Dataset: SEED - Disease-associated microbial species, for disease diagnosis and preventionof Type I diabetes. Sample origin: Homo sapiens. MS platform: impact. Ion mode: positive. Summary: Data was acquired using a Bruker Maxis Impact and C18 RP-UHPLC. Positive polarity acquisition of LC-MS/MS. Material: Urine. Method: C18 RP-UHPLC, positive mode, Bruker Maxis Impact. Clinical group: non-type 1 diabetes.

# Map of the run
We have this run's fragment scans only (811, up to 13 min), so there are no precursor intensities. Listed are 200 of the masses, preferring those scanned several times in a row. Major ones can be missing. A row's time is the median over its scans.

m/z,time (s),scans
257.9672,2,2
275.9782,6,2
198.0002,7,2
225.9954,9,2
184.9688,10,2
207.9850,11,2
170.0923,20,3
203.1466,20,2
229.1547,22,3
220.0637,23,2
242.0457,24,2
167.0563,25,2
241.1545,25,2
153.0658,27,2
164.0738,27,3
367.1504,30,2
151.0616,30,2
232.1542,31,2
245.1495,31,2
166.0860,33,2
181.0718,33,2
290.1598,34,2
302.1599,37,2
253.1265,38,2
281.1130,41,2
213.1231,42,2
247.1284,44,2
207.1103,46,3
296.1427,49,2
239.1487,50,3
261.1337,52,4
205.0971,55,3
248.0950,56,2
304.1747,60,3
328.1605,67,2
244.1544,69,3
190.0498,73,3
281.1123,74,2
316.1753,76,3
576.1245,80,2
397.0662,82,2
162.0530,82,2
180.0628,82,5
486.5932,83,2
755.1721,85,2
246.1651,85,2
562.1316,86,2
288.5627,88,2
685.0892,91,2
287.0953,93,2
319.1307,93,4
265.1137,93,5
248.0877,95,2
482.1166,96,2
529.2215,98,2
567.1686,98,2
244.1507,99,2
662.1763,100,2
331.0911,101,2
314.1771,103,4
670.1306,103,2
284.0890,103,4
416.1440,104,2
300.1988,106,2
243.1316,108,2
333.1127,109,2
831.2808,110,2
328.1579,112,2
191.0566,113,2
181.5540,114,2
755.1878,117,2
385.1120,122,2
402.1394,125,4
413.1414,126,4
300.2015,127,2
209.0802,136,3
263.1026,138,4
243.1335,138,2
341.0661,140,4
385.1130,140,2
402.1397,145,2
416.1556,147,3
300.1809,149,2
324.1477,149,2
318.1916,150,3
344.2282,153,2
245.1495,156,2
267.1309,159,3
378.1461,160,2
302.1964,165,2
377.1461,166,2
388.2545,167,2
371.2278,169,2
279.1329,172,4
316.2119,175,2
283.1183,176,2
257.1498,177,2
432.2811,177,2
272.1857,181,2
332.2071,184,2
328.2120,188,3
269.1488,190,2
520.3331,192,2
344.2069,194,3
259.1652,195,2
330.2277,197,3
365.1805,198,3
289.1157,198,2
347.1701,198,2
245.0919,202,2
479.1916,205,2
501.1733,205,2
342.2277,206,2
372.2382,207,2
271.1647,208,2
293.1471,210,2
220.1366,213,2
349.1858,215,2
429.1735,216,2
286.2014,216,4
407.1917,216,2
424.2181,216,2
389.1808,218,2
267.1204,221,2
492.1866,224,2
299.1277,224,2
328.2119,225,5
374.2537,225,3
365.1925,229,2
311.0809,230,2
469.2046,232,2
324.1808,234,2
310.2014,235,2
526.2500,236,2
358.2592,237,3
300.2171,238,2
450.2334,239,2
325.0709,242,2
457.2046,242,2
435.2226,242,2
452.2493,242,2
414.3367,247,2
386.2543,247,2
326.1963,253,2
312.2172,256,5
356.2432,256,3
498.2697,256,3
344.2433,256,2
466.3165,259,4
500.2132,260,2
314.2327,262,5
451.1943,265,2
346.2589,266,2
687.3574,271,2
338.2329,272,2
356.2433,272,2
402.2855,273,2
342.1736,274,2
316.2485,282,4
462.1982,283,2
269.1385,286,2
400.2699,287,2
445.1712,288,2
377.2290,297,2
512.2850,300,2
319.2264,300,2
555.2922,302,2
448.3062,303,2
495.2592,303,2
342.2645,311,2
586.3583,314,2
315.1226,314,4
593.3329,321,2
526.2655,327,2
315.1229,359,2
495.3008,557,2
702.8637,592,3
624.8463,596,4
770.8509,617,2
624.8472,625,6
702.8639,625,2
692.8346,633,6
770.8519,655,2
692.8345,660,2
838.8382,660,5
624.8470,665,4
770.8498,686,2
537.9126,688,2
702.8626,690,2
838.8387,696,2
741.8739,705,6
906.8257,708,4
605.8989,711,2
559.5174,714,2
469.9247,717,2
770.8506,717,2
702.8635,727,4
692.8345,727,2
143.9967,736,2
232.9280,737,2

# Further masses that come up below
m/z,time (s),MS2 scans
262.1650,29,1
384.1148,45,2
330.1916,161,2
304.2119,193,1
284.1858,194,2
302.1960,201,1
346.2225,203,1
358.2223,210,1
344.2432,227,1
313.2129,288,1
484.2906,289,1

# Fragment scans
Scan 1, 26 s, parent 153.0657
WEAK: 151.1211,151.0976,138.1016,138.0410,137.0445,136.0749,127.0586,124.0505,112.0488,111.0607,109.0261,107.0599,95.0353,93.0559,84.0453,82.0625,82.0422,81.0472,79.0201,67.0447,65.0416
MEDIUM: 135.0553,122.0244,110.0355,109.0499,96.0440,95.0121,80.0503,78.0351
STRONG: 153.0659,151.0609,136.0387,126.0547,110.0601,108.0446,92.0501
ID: N1-Methyl-2-pyridone-5-carboxamide, Cn1cc(C(N)=O)ccc1=O; C7H8N2O2, [M+H]+. No standard was run. (p = 0.96).
Peaks:
80.0503 C5H6N+ (loss of C2H3NO2)
84.0453 C4H6NO+ (loss of C3H3NO)
92.0501 C6H6N+ (loss of CH3NO2)
95.0121 C5H3O2+ (loss of C2H6N2)
96.0440 C5H6NO+ (loss of C2H3NO)
108.0446 C6H6NO+ (loss of CH3NO)
110.0355 C6H6O2+•
110.0601 C6H8NO+ (loss of HNCO)
122.0244 C6H4NO2+ (loss of CH5N)
126.0547 C6H8NO2+ (loss of HCN)
135.0553 C7H7N2O+ (loss of H2O)
136.0387 C7H6NO2+ (loss of NH3)
153.0659 C7H9N2O2+ (precursor)
Ranked candidates for C7H8N2O2 [M+H]+:
N1-Methyl-2-pyridone-5-carboxamide, Cn1cc(C(N)=O)ccc1=O (0.96)
something else (0.04)

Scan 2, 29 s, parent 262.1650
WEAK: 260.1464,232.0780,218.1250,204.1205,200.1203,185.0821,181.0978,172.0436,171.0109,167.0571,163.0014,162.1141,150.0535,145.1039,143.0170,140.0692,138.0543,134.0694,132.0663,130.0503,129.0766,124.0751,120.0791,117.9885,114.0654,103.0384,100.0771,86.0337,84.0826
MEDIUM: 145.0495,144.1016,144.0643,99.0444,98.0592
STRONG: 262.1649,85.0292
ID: Lipid: CAR 5:0;O (C12H23NO5, [M+H]+). Only the carbons, unsaturation and extra oxygens of the chain are known.
Peaks:
85.0292 C4H5O2+ (loss of C8H19NO3)
98.0592 C5H8NO+ (loss of C7H16O4)
99.0444 C5H7O2+ (loss of C7H17NO3)
138.0543 C7H8NO2+
144.1016 C7H14NO2+ (loss of C5H10O3)
145.0495 C6H9O4+ (loss of C6H15NO)
262.1649 C12H24NO5+ (precursor)

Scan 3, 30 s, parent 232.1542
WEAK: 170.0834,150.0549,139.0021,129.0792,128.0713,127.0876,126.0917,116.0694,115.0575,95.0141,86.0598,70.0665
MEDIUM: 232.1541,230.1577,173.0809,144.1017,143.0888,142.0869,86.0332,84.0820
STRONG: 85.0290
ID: Lipid: CAR 4:0 (C11H21NO4, [M+H]+). The spectrum gives chain length, not branching or attachment site.
Peaks:
85.0290 C4H5O2+ (loss of C7H17NO2)
142.0869 C7H12NO2+ (loss of C4H10O2)
144.1017 C7H14NO2+ (loss of C4H8O2)
173.0809 C8H13O4+ (loss of C3H9N)
232.1541 C11H22NO4+ (precursor)

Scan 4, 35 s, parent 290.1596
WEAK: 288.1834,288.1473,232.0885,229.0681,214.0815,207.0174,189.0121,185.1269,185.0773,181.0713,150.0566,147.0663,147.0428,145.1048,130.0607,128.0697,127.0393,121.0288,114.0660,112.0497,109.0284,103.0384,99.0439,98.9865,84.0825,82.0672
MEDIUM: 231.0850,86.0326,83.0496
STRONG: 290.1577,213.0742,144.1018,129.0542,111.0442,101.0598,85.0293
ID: Level 3: CAR 6:1;O2 | C13H23NO6 | [M+H]+.
Peaks:
83.0496 C5H7O+
85.0293 C4H5O2+
101.0598 C5H9O2+ (loss of C8H15NO4)
103.0384 C4H7O3+ (loss of C9H17NO3)
109.0284 C6H5O2+
111.0442 C6H7O2+ (loss of C7H17NO4)
127.0393 C6H7O3+ (loss of C7H17NO3)
129.0542 C6H9O3+ (loss of C7H15NO3)
144.1018 C7H14NO2+ (loss of C6H10O4)
290.1577 C13H24NO6+ (precursor)

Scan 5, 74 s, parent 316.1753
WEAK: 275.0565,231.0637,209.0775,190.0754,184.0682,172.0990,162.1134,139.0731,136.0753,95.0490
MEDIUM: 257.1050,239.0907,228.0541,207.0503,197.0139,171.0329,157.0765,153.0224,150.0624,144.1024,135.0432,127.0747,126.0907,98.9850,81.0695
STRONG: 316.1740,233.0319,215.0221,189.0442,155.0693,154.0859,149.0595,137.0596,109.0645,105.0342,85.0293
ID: acylcarnitine; CAR 8:2;O2; C15H25NO6; [M+H]+. The places of the oxygens and of any double bond are not determined.
Peaks:
81.0695 C6H9+
85.0293 C4H5O2+
95.0490 C6H7O+
105.0342 C7H5O+
109.0645 C7H9O+
126.0907 C7H12NO+ (loss of C8H14O5)
127.0747 C7H11O2+ (loss of C8H15NO4)
135.0432 C8H7O2+
136.0753 C8H10NO+ (loss of C7H16O5)
137.0596 C8H9O2+ (loss of C7H17NO4)
144.1024 C7H14NO2+ (loss of C8H12O4)
149.0595 C9H9O2+
154.0859 C8H12NO2+ (loss of C7H14O4)
162.1134 C7H16NO3+ (loss of C8H10O3)
239.0907 C12H15O5+
316.1740 C15H26NO6+ (precursor)

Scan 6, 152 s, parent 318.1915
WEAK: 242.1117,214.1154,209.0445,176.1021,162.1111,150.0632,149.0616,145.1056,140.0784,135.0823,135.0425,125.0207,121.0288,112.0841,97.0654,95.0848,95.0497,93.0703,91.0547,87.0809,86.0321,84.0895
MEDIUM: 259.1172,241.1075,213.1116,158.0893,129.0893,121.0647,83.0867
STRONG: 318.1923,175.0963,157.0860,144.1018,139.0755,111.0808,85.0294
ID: Fragments are those of a acylcarnitine. Mass fits CAR 8:1;O2, C15H27NO6, as [M+H]+. Only the carbons, unsaturation and extra oxygens of the chain are known.
Peaks:
85.0294 C4H5O2+
93.0703 C7H9+
111.0808 C7H11O+
121.0647 C8H9O+
139.0755 C8H11O2+ (loss of C7H17NO4)
144.1018 C7H14NO2+ (loss of C8H14O4)
157.0860 C8H13O3+ (loss of C7H15NO3)
175.0963 C8H15O4+ (loss of C7H13NO2)
213.1116 C11H17O4+ (loss of C4H11NO2)
241.1075 C12H17O5+
259.1172 C12H19O6+ (loss of C3H9N)
318.1923 C15H28NO6+ (precursor)

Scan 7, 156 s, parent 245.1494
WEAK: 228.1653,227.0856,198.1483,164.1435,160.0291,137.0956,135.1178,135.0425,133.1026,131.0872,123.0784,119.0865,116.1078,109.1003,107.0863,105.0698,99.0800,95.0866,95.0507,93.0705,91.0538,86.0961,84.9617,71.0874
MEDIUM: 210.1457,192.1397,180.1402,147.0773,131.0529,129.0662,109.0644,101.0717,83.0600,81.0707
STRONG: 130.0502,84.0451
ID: Likely hexanoylglutamine, CCCCCC(=O)NC(CCC(N)=O)C(=O)O (C11H20N2O4, [M+H]+). (p = 0.74).
Peaks:
81.0707 C6H9+ (loss of C5H12N2O4)
83.0600 C4H7N2+ (loss of C7H14O4)
84.0451 C4H6NO+ (loss of C7H15NO3)
101.0717 C4H9N2O+ (loss of C7H12O3)
105.0698 C8H9+
109.0644 C7H9O+ (loss of C4H12N2O3)
116.1078 C6H14NO+ (loss of C5H7NO3)
129.0662 C5H9N2O2+ (loss of C6H12O2)
130.0502 C5H8NO3+ (loss of C6H13NO)
147.0773 C5H11N2O3+ (loss of C6H10O)
Ranked candidates for C11H20N2O4 [M+H]+:
hexanoylglutamine, CCCCCC(=O)NC(CCC(N)=O)C(=O)O (0.74)
something else (0.26)

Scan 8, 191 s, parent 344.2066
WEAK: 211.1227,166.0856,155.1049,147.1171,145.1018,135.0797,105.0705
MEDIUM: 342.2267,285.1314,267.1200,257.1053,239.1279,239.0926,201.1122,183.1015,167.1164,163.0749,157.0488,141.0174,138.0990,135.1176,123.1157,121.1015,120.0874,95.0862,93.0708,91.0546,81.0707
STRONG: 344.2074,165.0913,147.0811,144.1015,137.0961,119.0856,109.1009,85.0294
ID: CAR 10:2;O2, C17H29NO6, [M+H]+; acylcarnitine by its class-specific fragments.
Peaks:
81.0707 C6H9+
85.0294 C4H5O2+
91.0546 C7H7+
93.0708 C7H9+
95.0862 C7H11+
105.0705 C8H9+
109.1009 C8H13+
119.0856 C9H11+
121.1015 C9H13+
135.0797 C9H11O+
135.1176 C10H15+
137.0961 C9H13O+
141.0174 C6H5O4+
144.1015 C7H14NO2+
145.1018 C11H13+
147.0811 C10H11O+
147.1171 C11H15+ (loss of C6H15NO6)
157.0488 C7H9O4+ (loss of C10H21NO2)
163.0749 C10H11O2+
165.0913 C10H13O2+ (loss of C7H17NO4)
183.1015 C10H15O3+ (loss of C7H15NO3)
201.1122 C10H17O4+ (loss of C7H13NO2)
239.1279 C13H19O4+ (loss of C4H11NO2)
344.2074 C17H30NO6+ (precursor)

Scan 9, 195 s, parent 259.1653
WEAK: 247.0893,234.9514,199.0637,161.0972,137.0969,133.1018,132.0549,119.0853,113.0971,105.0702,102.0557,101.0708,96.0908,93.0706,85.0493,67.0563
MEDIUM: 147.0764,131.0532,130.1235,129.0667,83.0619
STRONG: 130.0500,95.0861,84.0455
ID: Tentatively 4-methylhexanoylglutamine, CCC(C)CCC(=O)NC(CCC(N)=O)C(=O)O or a related isomer (C12H22N2O4, [M+H]+). (p = 0.52).
Peaks:
95.0861 C7H11+ (loss of C5H12N2O4)
101.0708 C4H9N2O+ (loss of C8H14O3)
129.0667 C5H9N2O2+ (loss of C7H14O2)
130.0500 C5H8NO3+ (loss of C7H15NO)
130.1235 C7H16NO+ (loss of C5H7NO3)
147.0764 C5H11N2O3+ (loss of C7H12O)

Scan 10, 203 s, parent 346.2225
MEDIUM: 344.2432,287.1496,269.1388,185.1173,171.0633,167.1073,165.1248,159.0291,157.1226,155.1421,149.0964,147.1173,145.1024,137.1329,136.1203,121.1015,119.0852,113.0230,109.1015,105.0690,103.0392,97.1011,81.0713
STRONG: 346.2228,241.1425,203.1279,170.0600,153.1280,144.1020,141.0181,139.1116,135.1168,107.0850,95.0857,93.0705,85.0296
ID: Fragments are those of a acylcarnitine. Mass fits CAR 10:1;O2, C17H31NO6, as [M+H]+. The places of the oxygens and of any double bond are not determined.
Peaks:
93.0705 C7H9+
95.0857 C7H11+
97.1011 C7H13+
103.0392 C4H7O3+
105.0690 C8H9+
107.0850 C8H11+
109.1015 C8H13+
113.0230 C5H5O3+
119.0852 C9H11+
121.1015 C9H13+
135.1168 C10H15+
137.1329 C10H17+
139.1116 C9H15O+
141.0181 C6H5O4+
144.1020 C7H14NO2+
147.1173 C11H15+
149.0964 C10H13O+
153.1280 C10H17O+ (loss of C7H15NO5)
157.1226 C9H17O2+ (loss of C8H15NO4)
159.0291 C6H7O5+ (loss of C11H25NO)
167.1073 C10H15O2+ (loss of C7H17NO4)
170.0600 C11H8NO+
185.1173 C10H17O3+ (loss of C7H15NO3)
203.1279 C10H19O4+ (loss of C7H13NO2)
269.1388 C14H21O5+
287.1496 C14H23O6+ (loss of C3H9N)
346.2228 C17H32NO6+ (precursor)

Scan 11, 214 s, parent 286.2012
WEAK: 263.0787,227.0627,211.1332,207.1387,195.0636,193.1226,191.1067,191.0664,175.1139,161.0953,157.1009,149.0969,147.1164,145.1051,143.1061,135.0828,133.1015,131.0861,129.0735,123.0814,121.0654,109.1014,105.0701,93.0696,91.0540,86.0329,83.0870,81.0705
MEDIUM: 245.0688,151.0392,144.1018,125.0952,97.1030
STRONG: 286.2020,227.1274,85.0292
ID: Level 3: CAR 8:1 | C15H27NO4 | [M+H]+.
Peaks:
85.0292 C4H5O2+
125.0952 C8H13O+ (loss of C7H15NO3)
144.1018 C7H14NO2+ (loss of C8H14O2)
151.0392 C8H7O3+
211.1332 C12H19O3+ (loss of C3H9NO)
227.1274 C12H19O4+ (loss of C3H9N)
286.2020 C15H28NO4+ (precursor)

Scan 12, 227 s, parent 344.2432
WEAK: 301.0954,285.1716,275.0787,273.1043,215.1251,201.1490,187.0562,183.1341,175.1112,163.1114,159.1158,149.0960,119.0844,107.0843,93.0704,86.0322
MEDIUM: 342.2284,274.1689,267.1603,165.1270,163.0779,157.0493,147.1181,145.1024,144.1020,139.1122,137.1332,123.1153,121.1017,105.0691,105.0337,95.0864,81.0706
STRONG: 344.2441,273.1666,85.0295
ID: Lipid: CAR 11:1;O (C18H33NO5, [M+H]+). The places of the oxygens and of any double bond are not determined.
Peaks:
81.0706 C6H9+
95.0864 C7H11+
105.0337 C7H5O+
105.0691 C8H9+
121.1017 C9H13+
137.1332 C10H17+
139.1122 C9H15O+
144.1020 C7H14NO2+
157.0493 C7H9O4+ (loss of C11H25NO)
165.1270 C11H17O+ (loss of C7H17NO4)
344.2441 C18H34NO5+ (precursor)

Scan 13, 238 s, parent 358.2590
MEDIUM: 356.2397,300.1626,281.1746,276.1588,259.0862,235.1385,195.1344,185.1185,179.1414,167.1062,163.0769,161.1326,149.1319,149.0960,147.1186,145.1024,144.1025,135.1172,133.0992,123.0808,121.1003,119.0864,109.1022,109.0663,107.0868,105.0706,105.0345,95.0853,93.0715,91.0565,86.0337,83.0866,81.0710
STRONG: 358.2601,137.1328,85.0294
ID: Level 3: CAR 12:1;O | C19H35NO5 | [M+H]+.
Peaks:
85.0294 C4H5O2+
95.0853 C7H11+
105.0345 C7H5O+
105.0706 C8H9+
109.1022 C8H13+
119.0864 C9H11+
121.1003 C9H13+
123.0808 C8H11O+
135.1172 C10H15+
137.1328 C10H17+
144.1025 C7H14NO2+
149.0960 C10H13O+
149.1319 C11H17+
161.1326 C12H17+
167.1062 C10H15O2+ (loss of C9H21NO3)
281.1746 C16H25O4+
358.2601 C19H36NO5+ (precursor)

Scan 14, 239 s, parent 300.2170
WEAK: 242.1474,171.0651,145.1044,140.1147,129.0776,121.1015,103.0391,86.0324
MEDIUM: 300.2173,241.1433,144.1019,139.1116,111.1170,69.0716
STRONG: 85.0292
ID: Level 3: CAR 9:1 | C16H29NO4 | [M+H]+.
Peaks:
85.0292 C4H5O2+
111.1170 C8H15+ (loss of C8H15NO4)
139.1116 C9H15O+ (loss of C7H15NO3)
144.1019 C7H14NO2+ (loss of C9H16O2)
241.1433 C13H21O4+ (loss of C3H9N)
300.2173 C16H30NO4+ (precursor)

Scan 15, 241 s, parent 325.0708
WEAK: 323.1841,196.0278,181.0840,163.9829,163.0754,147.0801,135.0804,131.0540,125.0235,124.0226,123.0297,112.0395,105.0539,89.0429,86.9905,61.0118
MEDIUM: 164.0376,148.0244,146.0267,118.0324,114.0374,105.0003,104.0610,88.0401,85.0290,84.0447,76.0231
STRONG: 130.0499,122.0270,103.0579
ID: Tentatively CSCCCCNC(=S)SCC(NC(C)=O)C(=O)O (C11H20N2O3S3, [M+H]+). (p = 0.64).
Peaks:
84.0447 C4H6NO+
85.0290 C4H5O2+
88.0401 C3H6NO2+
103.0579 C5H11S+
105.0003 C3H5O2S+
114.0374 C5H8NS+
118.0324 C4H8NOS+
122.0270 C3H8NO2S+
130.0499 C5H8NO3+ (loss of C6H13NS3)
146.0267 C5H8NO2S+ (loss of C6H13NOS2)
148.0244 C5H10NS2+ (loss of C6H11NO3S)
164.0376 C5H10NO3S+ (loss of C6H11NS2)
196.0278 C6H14NS3+ (loss of C5H7NO3)
Ranked candidates for C11H20N2O3S3 [M+H]+:
CSCCCCNC(=S)SCC(NC(C)=O)C(=O)O (0.64)
something else (0.36)

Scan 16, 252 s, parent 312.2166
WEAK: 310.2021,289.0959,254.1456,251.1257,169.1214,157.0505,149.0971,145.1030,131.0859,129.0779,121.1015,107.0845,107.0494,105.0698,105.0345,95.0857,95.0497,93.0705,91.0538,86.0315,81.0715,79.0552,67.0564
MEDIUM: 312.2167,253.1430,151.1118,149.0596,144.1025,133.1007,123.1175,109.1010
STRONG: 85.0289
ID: Lipid: CAR 10:2 (C17H29NO4, [M+H]+). Double-bond position and branching are not determined.
Peaks:
85.0289 C4H5O2+
109.1010 C8H13+
123.1175 C9H15+ (loss of C8H15NO4)
133.1007 C10H13+ (loss of C7H17NO4)
144.1025 C7H14NO2+ (loss of C10H16O2)
149.0596 C9H9O2+
151.1118 C10H15O+ (loss of C7H15NO3)
253.1430 C14H21O4+ (loss of C3H9N)
312.2167 C17H30NO4+ (precursor)

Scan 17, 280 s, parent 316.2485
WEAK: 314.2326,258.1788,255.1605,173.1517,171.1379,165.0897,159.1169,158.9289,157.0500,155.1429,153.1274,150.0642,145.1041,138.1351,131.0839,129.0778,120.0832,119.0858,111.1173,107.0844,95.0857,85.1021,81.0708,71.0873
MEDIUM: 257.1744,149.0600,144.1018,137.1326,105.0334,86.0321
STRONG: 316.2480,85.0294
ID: Fragments are those of a acylcarnitine. Mass fits CAR 10:0, C17H33NO4, as [M+H]+.
Peaks:
85.0294 C4H5O2+
95.0857 C7H11+
105.0334 C7H5O+
137.1326 C10H17+ (loss of C7H17NO4)
144.1018 C7H14NO2+ (loss of C10H20O2)
149.0600 C9H9O2+
171.1379 C10H19O2+ (loss of C7H15NO2)
257.1744 C14H25O4+ (loss of C3H9N)
316.2480 C17H34NO4+ (precursor)

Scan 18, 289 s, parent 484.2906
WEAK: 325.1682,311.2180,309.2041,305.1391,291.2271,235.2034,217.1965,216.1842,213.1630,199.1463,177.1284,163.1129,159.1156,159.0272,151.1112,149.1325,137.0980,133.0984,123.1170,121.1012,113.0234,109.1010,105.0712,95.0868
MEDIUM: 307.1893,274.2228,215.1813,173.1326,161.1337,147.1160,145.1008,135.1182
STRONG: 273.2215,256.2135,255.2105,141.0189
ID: [M+NH4]+ of C25H38O8; probably Androsterone glucuronide, CC12CCC3C(CCC4CC(OC5OC(C(=O)O)C(O)C(O)C5O)CCC43C)C1CCC2=O or a near isomer. (p = 0.74). Class: Steroids and steroid derivatives. A better scan would help confirm this.
Peaks:
109.1010 C8H13+
141.0189 C6H5O4+
145.1008 C11H13+
147.1160 C11H15+
173.1326 C13H17+
255.2105 C19H27+
273.2215 C19H29O+

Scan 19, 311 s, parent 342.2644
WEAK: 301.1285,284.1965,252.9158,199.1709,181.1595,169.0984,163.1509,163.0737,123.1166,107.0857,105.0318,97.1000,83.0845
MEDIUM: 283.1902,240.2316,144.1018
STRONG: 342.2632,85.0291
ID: [M+H]+ of CAR 12:1, C19H35NO4 (rule-based lipid annotation).
Peaks:
85.0291 C4H5O2+
144.1018 C7H14NO2+ (loss of C12H22O2)
240.2316 C15H30NO+ (loss of C4H6O3)
283.1902 C16H27O4+ (loss of C3H9N)
342.2632 C19H36NO4+ (precursor)

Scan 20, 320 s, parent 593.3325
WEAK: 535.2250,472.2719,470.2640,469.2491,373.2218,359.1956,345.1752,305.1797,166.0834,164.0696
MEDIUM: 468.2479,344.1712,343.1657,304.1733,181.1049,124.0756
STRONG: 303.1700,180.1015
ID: Tentatively Urobilinogen, CCC1=C(C)C(Cc2[nH]c(Cc3[nH]c(CC4NC(=O)C(C)=C4CC)c(C)c3CCC(=O)O)c(CCC(=O)O)c2C)NC1=O (C33H44N4O6, [M+H]+). (p = 0.65). Class: Tetrapyrroles and derivatives.
Peaks:
124.0756 C7H10NO+
180.1015 C10H14NO2+
303.1700 C17H23N2O3+
343.1657 C19H23N2O4+
468.2479 C26H34N3O5+ (loss of C7H11NO)
Ranked candidates for C33H44N4O6 [M+H]+:
Urobilinogen, CCC1=C(C)C(Cc2[nH]c(Cc3[nH]c(CC4NC(=O)C(C)=C4CC)c(C)c3CCC(=O)O)c(CCC(=O)O)c2C)NC1=O (0.65)
CCC1=C(C)C(Cc2[nH]c(Cc3[nH]c(CC4NC(=O)C(CC)=C4C)c(C)c3CCC(=O)O)c(CCC(=O)O)c2C)NC1=O (0.06)
something else (0.29)

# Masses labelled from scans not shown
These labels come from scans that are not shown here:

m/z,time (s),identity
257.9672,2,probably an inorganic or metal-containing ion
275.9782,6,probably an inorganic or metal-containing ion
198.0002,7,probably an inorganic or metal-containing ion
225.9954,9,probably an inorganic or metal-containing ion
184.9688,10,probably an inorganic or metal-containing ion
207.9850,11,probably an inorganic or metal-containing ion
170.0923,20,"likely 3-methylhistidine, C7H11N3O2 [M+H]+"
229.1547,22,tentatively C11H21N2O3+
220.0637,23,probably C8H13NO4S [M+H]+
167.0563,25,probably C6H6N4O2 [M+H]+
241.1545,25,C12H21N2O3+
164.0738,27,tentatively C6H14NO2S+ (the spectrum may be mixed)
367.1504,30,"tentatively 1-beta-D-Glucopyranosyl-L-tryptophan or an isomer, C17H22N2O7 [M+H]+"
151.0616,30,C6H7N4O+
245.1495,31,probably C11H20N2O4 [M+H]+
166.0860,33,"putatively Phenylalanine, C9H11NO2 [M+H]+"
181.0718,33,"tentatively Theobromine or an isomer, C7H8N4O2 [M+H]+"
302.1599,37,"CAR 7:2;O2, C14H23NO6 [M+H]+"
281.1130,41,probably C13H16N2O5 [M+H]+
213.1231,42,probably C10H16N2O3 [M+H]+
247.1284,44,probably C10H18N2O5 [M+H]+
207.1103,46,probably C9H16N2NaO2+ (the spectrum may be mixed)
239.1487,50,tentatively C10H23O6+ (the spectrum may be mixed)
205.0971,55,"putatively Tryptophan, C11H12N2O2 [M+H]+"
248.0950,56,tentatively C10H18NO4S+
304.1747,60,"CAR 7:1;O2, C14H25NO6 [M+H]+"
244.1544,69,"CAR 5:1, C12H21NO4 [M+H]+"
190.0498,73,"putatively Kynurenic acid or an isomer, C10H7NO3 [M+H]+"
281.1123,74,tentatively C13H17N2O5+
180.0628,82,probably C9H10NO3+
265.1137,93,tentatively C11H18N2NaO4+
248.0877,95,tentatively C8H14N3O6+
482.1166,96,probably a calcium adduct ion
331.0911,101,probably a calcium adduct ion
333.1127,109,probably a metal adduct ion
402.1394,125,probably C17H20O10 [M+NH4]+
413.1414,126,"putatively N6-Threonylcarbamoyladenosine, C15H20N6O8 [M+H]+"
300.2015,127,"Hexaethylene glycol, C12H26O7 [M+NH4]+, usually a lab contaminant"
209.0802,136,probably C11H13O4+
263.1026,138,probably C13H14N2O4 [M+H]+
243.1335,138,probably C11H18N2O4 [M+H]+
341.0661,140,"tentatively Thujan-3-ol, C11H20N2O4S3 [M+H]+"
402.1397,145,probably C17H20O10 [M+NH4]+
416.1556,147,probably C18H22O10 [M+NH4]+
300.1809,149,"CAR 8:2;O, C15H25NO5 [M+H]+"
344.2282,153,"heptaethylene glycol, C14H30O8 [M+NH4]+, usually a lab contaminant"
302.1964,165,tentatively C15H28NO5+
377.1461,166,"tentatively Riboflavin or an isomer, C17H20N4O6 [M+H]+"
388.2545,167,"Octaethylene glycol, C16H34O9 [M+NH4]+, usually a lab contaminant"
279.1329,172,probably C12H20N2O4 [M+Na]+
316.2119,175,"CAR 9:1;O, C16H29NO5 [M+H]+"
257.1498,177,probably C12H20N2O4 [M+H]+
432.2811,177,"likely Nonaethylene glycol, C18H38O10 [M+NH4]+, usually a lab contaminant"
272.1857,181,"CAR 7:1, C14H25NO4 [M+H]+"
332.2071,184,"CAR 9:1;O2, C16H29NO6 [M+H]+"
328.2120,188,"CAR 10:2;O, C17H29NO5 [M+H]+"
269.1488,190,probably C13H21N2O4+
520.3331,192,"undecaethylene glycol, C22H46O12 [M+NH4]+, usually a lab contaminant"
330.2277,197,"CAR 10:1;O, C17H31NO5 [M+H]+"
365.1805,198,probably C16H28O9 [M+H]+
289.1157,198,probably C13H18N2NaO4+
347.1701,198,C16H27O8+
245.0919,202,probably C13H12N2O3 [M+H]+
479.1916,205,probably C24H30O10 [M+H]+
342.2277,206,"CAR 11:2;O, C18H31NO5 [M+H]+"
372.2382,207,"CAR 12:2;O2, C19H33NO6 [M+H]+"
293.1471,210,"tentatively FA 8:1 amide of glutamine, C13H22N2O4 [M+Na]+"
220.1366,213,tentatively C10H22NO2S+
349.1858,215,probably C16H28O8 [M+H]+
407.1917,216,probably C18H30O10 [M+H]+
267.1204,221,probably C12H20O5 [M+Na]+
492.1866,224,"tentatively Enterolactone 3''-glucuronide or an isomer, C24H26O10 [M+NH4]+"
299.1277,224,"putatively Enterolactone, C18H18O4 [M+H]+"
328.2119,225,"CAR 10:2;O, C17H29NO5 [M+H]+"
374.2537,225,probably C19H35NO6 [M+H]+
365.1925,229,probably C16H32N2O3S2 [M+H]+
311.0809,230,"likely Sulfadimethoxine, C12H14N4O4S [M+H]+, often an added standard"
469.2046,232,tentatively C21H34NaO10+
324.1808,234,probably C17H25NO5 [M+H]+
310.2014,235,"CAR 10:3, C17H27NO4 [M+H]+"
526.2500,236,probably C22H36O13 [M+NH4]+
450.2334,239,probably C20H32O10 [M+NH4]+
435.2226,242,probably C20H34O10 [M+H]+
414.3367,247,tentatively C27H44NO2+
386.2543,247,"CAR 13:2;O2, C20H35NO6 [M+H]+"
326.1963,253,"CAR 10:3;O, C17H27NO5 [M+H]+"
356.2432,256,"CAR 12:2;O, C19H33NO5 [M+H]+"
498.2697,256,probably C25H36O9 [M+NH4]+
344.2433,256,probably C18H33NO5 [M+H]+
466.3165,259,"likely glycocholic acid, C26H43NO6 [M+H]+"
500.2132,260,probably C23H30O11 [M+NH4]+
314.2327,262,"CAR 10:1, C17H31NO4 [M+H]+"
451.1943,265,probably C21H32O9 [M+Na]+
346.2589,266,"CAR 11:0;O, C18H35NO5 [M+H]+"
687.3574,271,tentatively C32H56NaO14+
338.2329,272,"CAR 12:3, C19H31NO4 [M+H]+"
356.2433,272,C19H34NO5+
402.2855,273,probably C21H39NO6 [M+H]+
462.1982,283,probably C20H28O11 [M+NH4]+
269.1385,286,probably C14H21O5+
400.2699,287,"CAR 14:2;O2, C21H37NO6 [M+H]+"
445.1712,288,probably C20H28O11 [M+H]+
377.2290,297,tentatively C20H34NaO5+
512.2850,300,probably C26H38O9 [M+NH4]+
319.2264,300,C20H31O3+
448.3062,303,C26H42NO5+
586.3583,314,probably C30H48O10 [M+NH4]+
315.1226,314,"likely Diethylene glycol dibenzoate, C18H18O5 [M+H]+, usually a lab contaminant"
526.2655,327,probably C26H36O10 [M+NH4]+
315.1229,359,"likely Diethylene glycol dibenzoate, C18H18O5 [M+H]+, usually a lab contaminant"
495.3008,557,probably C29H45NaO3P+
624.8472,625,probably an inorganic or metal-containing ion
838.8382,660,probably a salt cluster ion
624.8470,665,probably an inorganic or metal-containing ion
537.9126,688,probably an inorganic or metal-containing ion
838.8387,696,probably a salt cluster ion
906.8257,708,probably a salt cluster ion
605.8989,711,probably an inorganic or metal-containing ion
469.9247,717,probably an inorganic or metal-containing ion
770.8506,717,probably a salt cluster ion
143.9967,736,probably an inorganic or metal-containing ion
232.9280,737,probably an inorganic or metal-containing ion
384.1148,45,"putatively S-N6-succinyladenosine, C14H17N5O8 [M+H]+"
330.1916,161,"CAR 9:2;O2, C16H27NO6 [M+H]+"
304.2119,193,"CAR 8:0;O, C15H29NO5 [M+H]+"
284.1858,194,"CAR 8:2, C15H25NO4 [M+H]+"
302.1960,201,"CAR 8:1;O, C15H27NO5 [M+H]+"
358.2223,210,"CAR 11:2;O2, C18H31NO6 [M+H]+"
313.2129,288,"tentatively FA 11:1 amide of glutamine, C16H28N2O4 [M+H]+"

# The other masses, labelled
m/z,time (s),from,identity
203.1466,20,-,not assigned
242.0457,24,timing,probably [M+Na]+ of the molecule that gives 220.0637 (C8H13NO4S)
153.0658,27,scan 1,"N1-Methyl-2-pyridone-5-carboxamide, C7H8N2O2 [M+H]+"
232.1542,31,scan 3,"CAR 4:0, C11H21NO4 [M+H]+"
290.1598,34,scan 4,"CAR 6:1;O2, C13H23NO6 [M+H]+"
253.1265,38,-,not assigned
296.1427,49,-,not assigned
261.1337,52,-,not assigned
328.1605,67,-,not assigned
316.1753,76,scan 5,"CAR 8:2;O2, C15H25NO6 [M+H]+"
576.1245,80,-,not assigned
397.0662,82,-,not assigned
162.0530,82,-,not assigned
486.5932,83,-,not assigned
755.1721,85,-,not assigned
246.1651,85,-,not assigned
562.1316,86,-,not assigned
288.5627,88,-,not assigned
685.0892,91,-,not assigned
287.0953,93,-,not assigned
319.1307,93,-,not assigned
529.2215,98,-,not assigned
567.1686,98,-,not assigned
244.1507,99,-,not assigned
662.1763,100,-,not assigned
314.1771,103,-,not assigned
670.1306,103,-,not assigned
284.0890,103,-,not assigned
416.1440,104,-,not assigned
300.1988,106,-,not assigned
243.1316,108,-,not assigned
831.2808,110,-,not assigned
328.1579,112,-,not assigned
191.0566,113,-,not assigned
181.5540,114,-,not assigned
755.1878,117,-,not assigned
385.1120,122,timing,probably [M+H]+ of the molecule that gives 402.1394 (C17H20O10)
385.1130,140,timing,probably [M+H]+ of the molecule that gives 402.1397 (C17H20O10)
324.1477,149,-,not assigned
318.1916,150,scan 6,"CAR 8:1;O2, C15H27NO6 [M+H]+"
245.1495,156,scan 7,"likely hexanoylglutamine, C11H20N2O4 [M+H]+"
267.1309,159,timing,probably [M+Na]+ of the molecule that gives 245.1495 (likely hexanoylglutamine)
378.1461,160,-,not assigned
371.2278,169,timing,"probably [M+H]+ of the molecule that gives 388.2545 (Octaethylene glycol), usually a lab contaminant"
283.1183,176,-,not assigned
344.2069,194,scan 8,"CAR 10:2;O2, C17H29NO6 [M+H]+"
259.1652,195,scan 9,"tentatively 4-methylhexanoylglutamine or an isomer, C12H22N2O4 [M+H]+"
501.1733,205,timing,probably [M+Na]+ of the molecule that gives 479.1916 (C24H30O10)
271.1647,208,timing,probably [M+H]+ of the molecule that gives 293.1471 (tentatively FA 8:1 amide of glutamine)
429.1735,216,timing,probably [M+Na]+ of the molecule that gives 407.1917 (C18H30O10)
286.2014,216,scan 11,"CAR 8:1, C15H27NO4 [M+H]+"
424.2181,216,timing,probably [M+NH4]+ of the molecule that gives 407.1917 (C18H30O10)
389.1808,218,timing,probably [M+H-H2O]+ of the molecule that gives 407.1917 (C18H30O10)
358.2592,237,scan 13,"CAR 12:1;O, C19H35NO5 [M+H]+"
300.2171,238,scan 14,"CAR 9:1, C16H29NO4 [M+H]+"
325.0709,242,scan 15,"tentatively CSCCCCNC(=S)SCC(NC(C)=O)C(=O)O, C11H20N2O3S3 [M+H]+"
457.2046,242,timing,probably [M+Na]+ of the molecule that gives 435.2226 (C20H34O10)
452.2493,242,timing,probably [M+NH4]+ of the molecule that gives 435.2226 (C20H34O10)
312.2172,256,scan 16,"CAR 10:2, C17H29NO4 [M+H]+"
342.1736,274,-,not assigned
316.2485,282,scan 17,"CAR 10:0, C17H33NO4 [M+H]+"
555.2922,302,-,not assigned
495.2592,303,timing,probably [M+H]+ of the molecule that gives 512.2850 (C26H38O9)
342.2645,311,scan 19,"CAR 12:1, C19H35NO4 [M+H]+"
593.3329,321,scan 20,"tentatively Urobilinogen, C33H44N4O6 [M+H]+"
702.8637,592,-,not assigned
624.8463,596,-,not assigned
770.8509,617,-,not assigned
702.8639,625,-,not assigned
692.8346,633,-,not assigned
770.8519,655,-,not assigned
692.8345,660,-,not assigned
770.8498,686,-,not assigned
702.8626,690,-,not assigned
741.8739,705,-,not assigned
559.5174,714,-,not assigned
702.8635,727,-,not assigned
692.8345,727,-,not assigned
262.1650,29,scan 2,"CAR 5:0;O, C12H23NO5 [M+H]+"
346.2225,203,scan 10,"CAR 10:1;O2, C17H31NO6 [M+H]+"
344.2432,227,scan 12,"CAR 11:1;O, C18H33NO5 [M+H]+"
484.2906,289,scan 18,"likely Androsterone glucuronide or an isomer, C25H38O8 [M+NH4]+"

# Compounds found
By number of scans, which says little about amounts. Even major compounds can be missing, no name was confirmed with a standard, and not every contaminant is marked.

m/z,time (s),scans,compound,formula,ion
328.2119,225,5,CAR 10:2;O,C17H29NO5,[M+H]+
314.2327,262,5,CAR 10:1,C17H31NO4,[M+H]+
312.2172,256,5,CAR 10:2,C17H29NO4,[M+H]+
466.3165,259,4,likely glycocholic acid,C26H43NO6,[M+H]+
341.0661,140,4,tentatively Thujan-3-ol,C11H20N2O4S3,[M+H]+
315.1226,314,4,"likely Diethylene glycol dibenzoate, usually a lab contaminant",C18H18O5,[M+H]+
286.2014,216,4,CAR 8:1,C15H27NO4,[M+H]+
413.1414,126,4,putatively N6-Threonylcarbamoyladenosine,C15H20N6O8,[M+H]+
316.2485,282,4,CAR 10:0,C17H33NO4,[M+H]+
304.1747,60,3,CAR 7:1;O2,C14H25NO6,[M+H]+
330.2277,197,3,CAR 10:1;O,C17H31NO5,[M+H]+
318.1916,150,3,CAR 8:1;O2,C15H27NO6,[M+H]+
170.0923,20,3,likely 3-methylhistidine,C7H11N3O2,[M+H]+
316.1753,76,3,CAR 8:2;O2,C15H25NO6,[M+H]+
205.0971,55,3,putatively Tryptophan,C11H12N2O2,[M+H]+
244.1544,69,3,CAR 5:1,C12H21NO4,[M+H]+
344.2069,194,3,CAR 10:2;O2,C17H29NO6,[M+H]+
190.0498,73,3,putatively Kynurenic acid or an isomer,C10H7NO3,[M+H]+
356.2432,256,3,CAR 12:2;O,C19H33NO5,[M+H]+
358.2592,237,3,CAR 12:1;O,C19H35NO5,[M+H]+
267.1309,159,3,likely hexanoylglutamine,C11H20N2O4,probably [M+Na]+
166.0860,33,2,putatively Phenylalanine,C9H11NO2,[M+H]+
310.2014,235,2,CAR 10:3,C17H27NO4,[M+H]+
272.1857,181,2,CAR 7:1,C14H25NO4,[M+H]+
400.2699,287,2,CAR 14:2;O2,C21H37NO6,[M+H]+
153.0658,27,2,N1-Methyl-2-pyridone-5-carboxamide,C7H8N2O2,[M+H]+
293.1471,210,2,tentatively FA 8:1 amide of glutamine,C13H22N2O4,[M+Na]+
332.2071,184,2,CAR 9:1;O2,C16H29NO6,[M+H]+
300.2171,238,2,CAR 9:1,C16H29NO4,[M+H]+
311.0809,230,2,"likely Sulfadimethoxine, often an added standard",C12H14N4O4S,[M+H]+
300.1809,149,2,CAR 8:2;O,C15H25NO5,[M+H]+
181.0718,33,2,tentatively Theobromine or an isomer,C7H8N4O2,[M+H]+
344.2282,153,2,"heptaethylene glycol, usually a lab contaminant",C14H30O8,[M+NH4]+
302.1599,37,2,CAR 7:2;O2,C14H23NO6,[M+H]+
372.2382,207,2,CAR 12:2;O2,C19H33NO6,[M+H]+
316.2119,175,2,CAR 9:1;O,C16H29NO5,[M+H]+
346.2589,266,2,CAR 11:0;O,C18H35NO5,[M+H]+
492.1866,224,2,tentatively Enterolactone 3''-glucuronide or an isomer,C24H26O10,[M+NH4]+
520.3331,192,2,"undecaethylene glycol, usually a lab contaminant",C22H46O12,[M+NH4]+
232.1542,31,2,CAR 4:0,C11H21NO4,[M+H]+
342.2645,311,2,CAR 12:1,C19H35NO4,[M+H]+
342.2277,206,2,CAR 11:2;O,C18H31NO5,[M+H]+
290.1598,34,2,CAR 6:1;O2,C13H23NO6,[M+H]+
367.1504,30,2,tentatively 1-beta-D-Glucopyranosyl-L-tryptophan or an isomer,C17H22N2O7,[M+H]+
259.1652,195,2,tentatively 4-methylhexanoylglutamine or an isomer,C12H22N2O4,[M+H]+
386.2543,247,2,CAR 13:2;O2,C20H35NO6,[M+H]+
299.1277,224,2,putatively Enterolactone,C18H18O4,[M+H]+
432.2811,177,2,"likely Nonaethylene glycol, usually a lab contaminant",C18H38O10,[M+NH4]+
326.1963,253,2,CAR 10:3;O,C17H27NO5,[M+H]+
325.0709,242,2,tentatively CSCCCCNC(=S)SCC(NC(C)=O)C(=O)O,C11H20N2O3S3,[M+H]+
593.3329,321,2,tentatively Urobilinogen,C33H44N4O6,[M+H]+
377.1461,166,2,tentatively Riboflavin or an isomer,C17H20N4O6,[M+H]+
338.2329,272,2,CAR 12:3,C19H31NO4,[M+H]+
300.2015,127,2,"Hexaethylene glycol, usually a lab contaminant",C12H26O7,[M+NH4]+
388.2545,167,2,"Octaethylene glycol, usually a lab contaminant",C16H34O9,[M+NH4]+
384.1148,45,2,putatively S-N6-succinyladenosine,C14H17N5O8,[M+H]+
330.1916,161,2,CAR 9:2;O2,C16H27NO6,[M+H]+
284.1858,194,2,CAR 8:2,C15H25NO4,[M+H]+
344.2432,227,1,CAR 11:1;O,C18H33NO5,[M+H]+
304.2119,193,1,CAR 8:0;O,C15H29NO5,[M+H]+
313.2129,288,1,tentatively FA 11:1 amide of glutamine,C16H28N2O4,[M+H]+
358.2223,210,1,CAR 11:2;O2,C18H31NO6,[M+H]+
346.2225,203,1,CAR 10:1;O2,C17H31NO6,[M+H]+
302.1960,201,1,CAR 8:1;O,C15H27NO5,[M+H]+
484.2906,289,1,likely Androsterone glucuronide or an isomer,C25H38O8,[M+NH4]+
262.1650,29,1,CAR 5:0;O,C12H23NO5,[M+H]+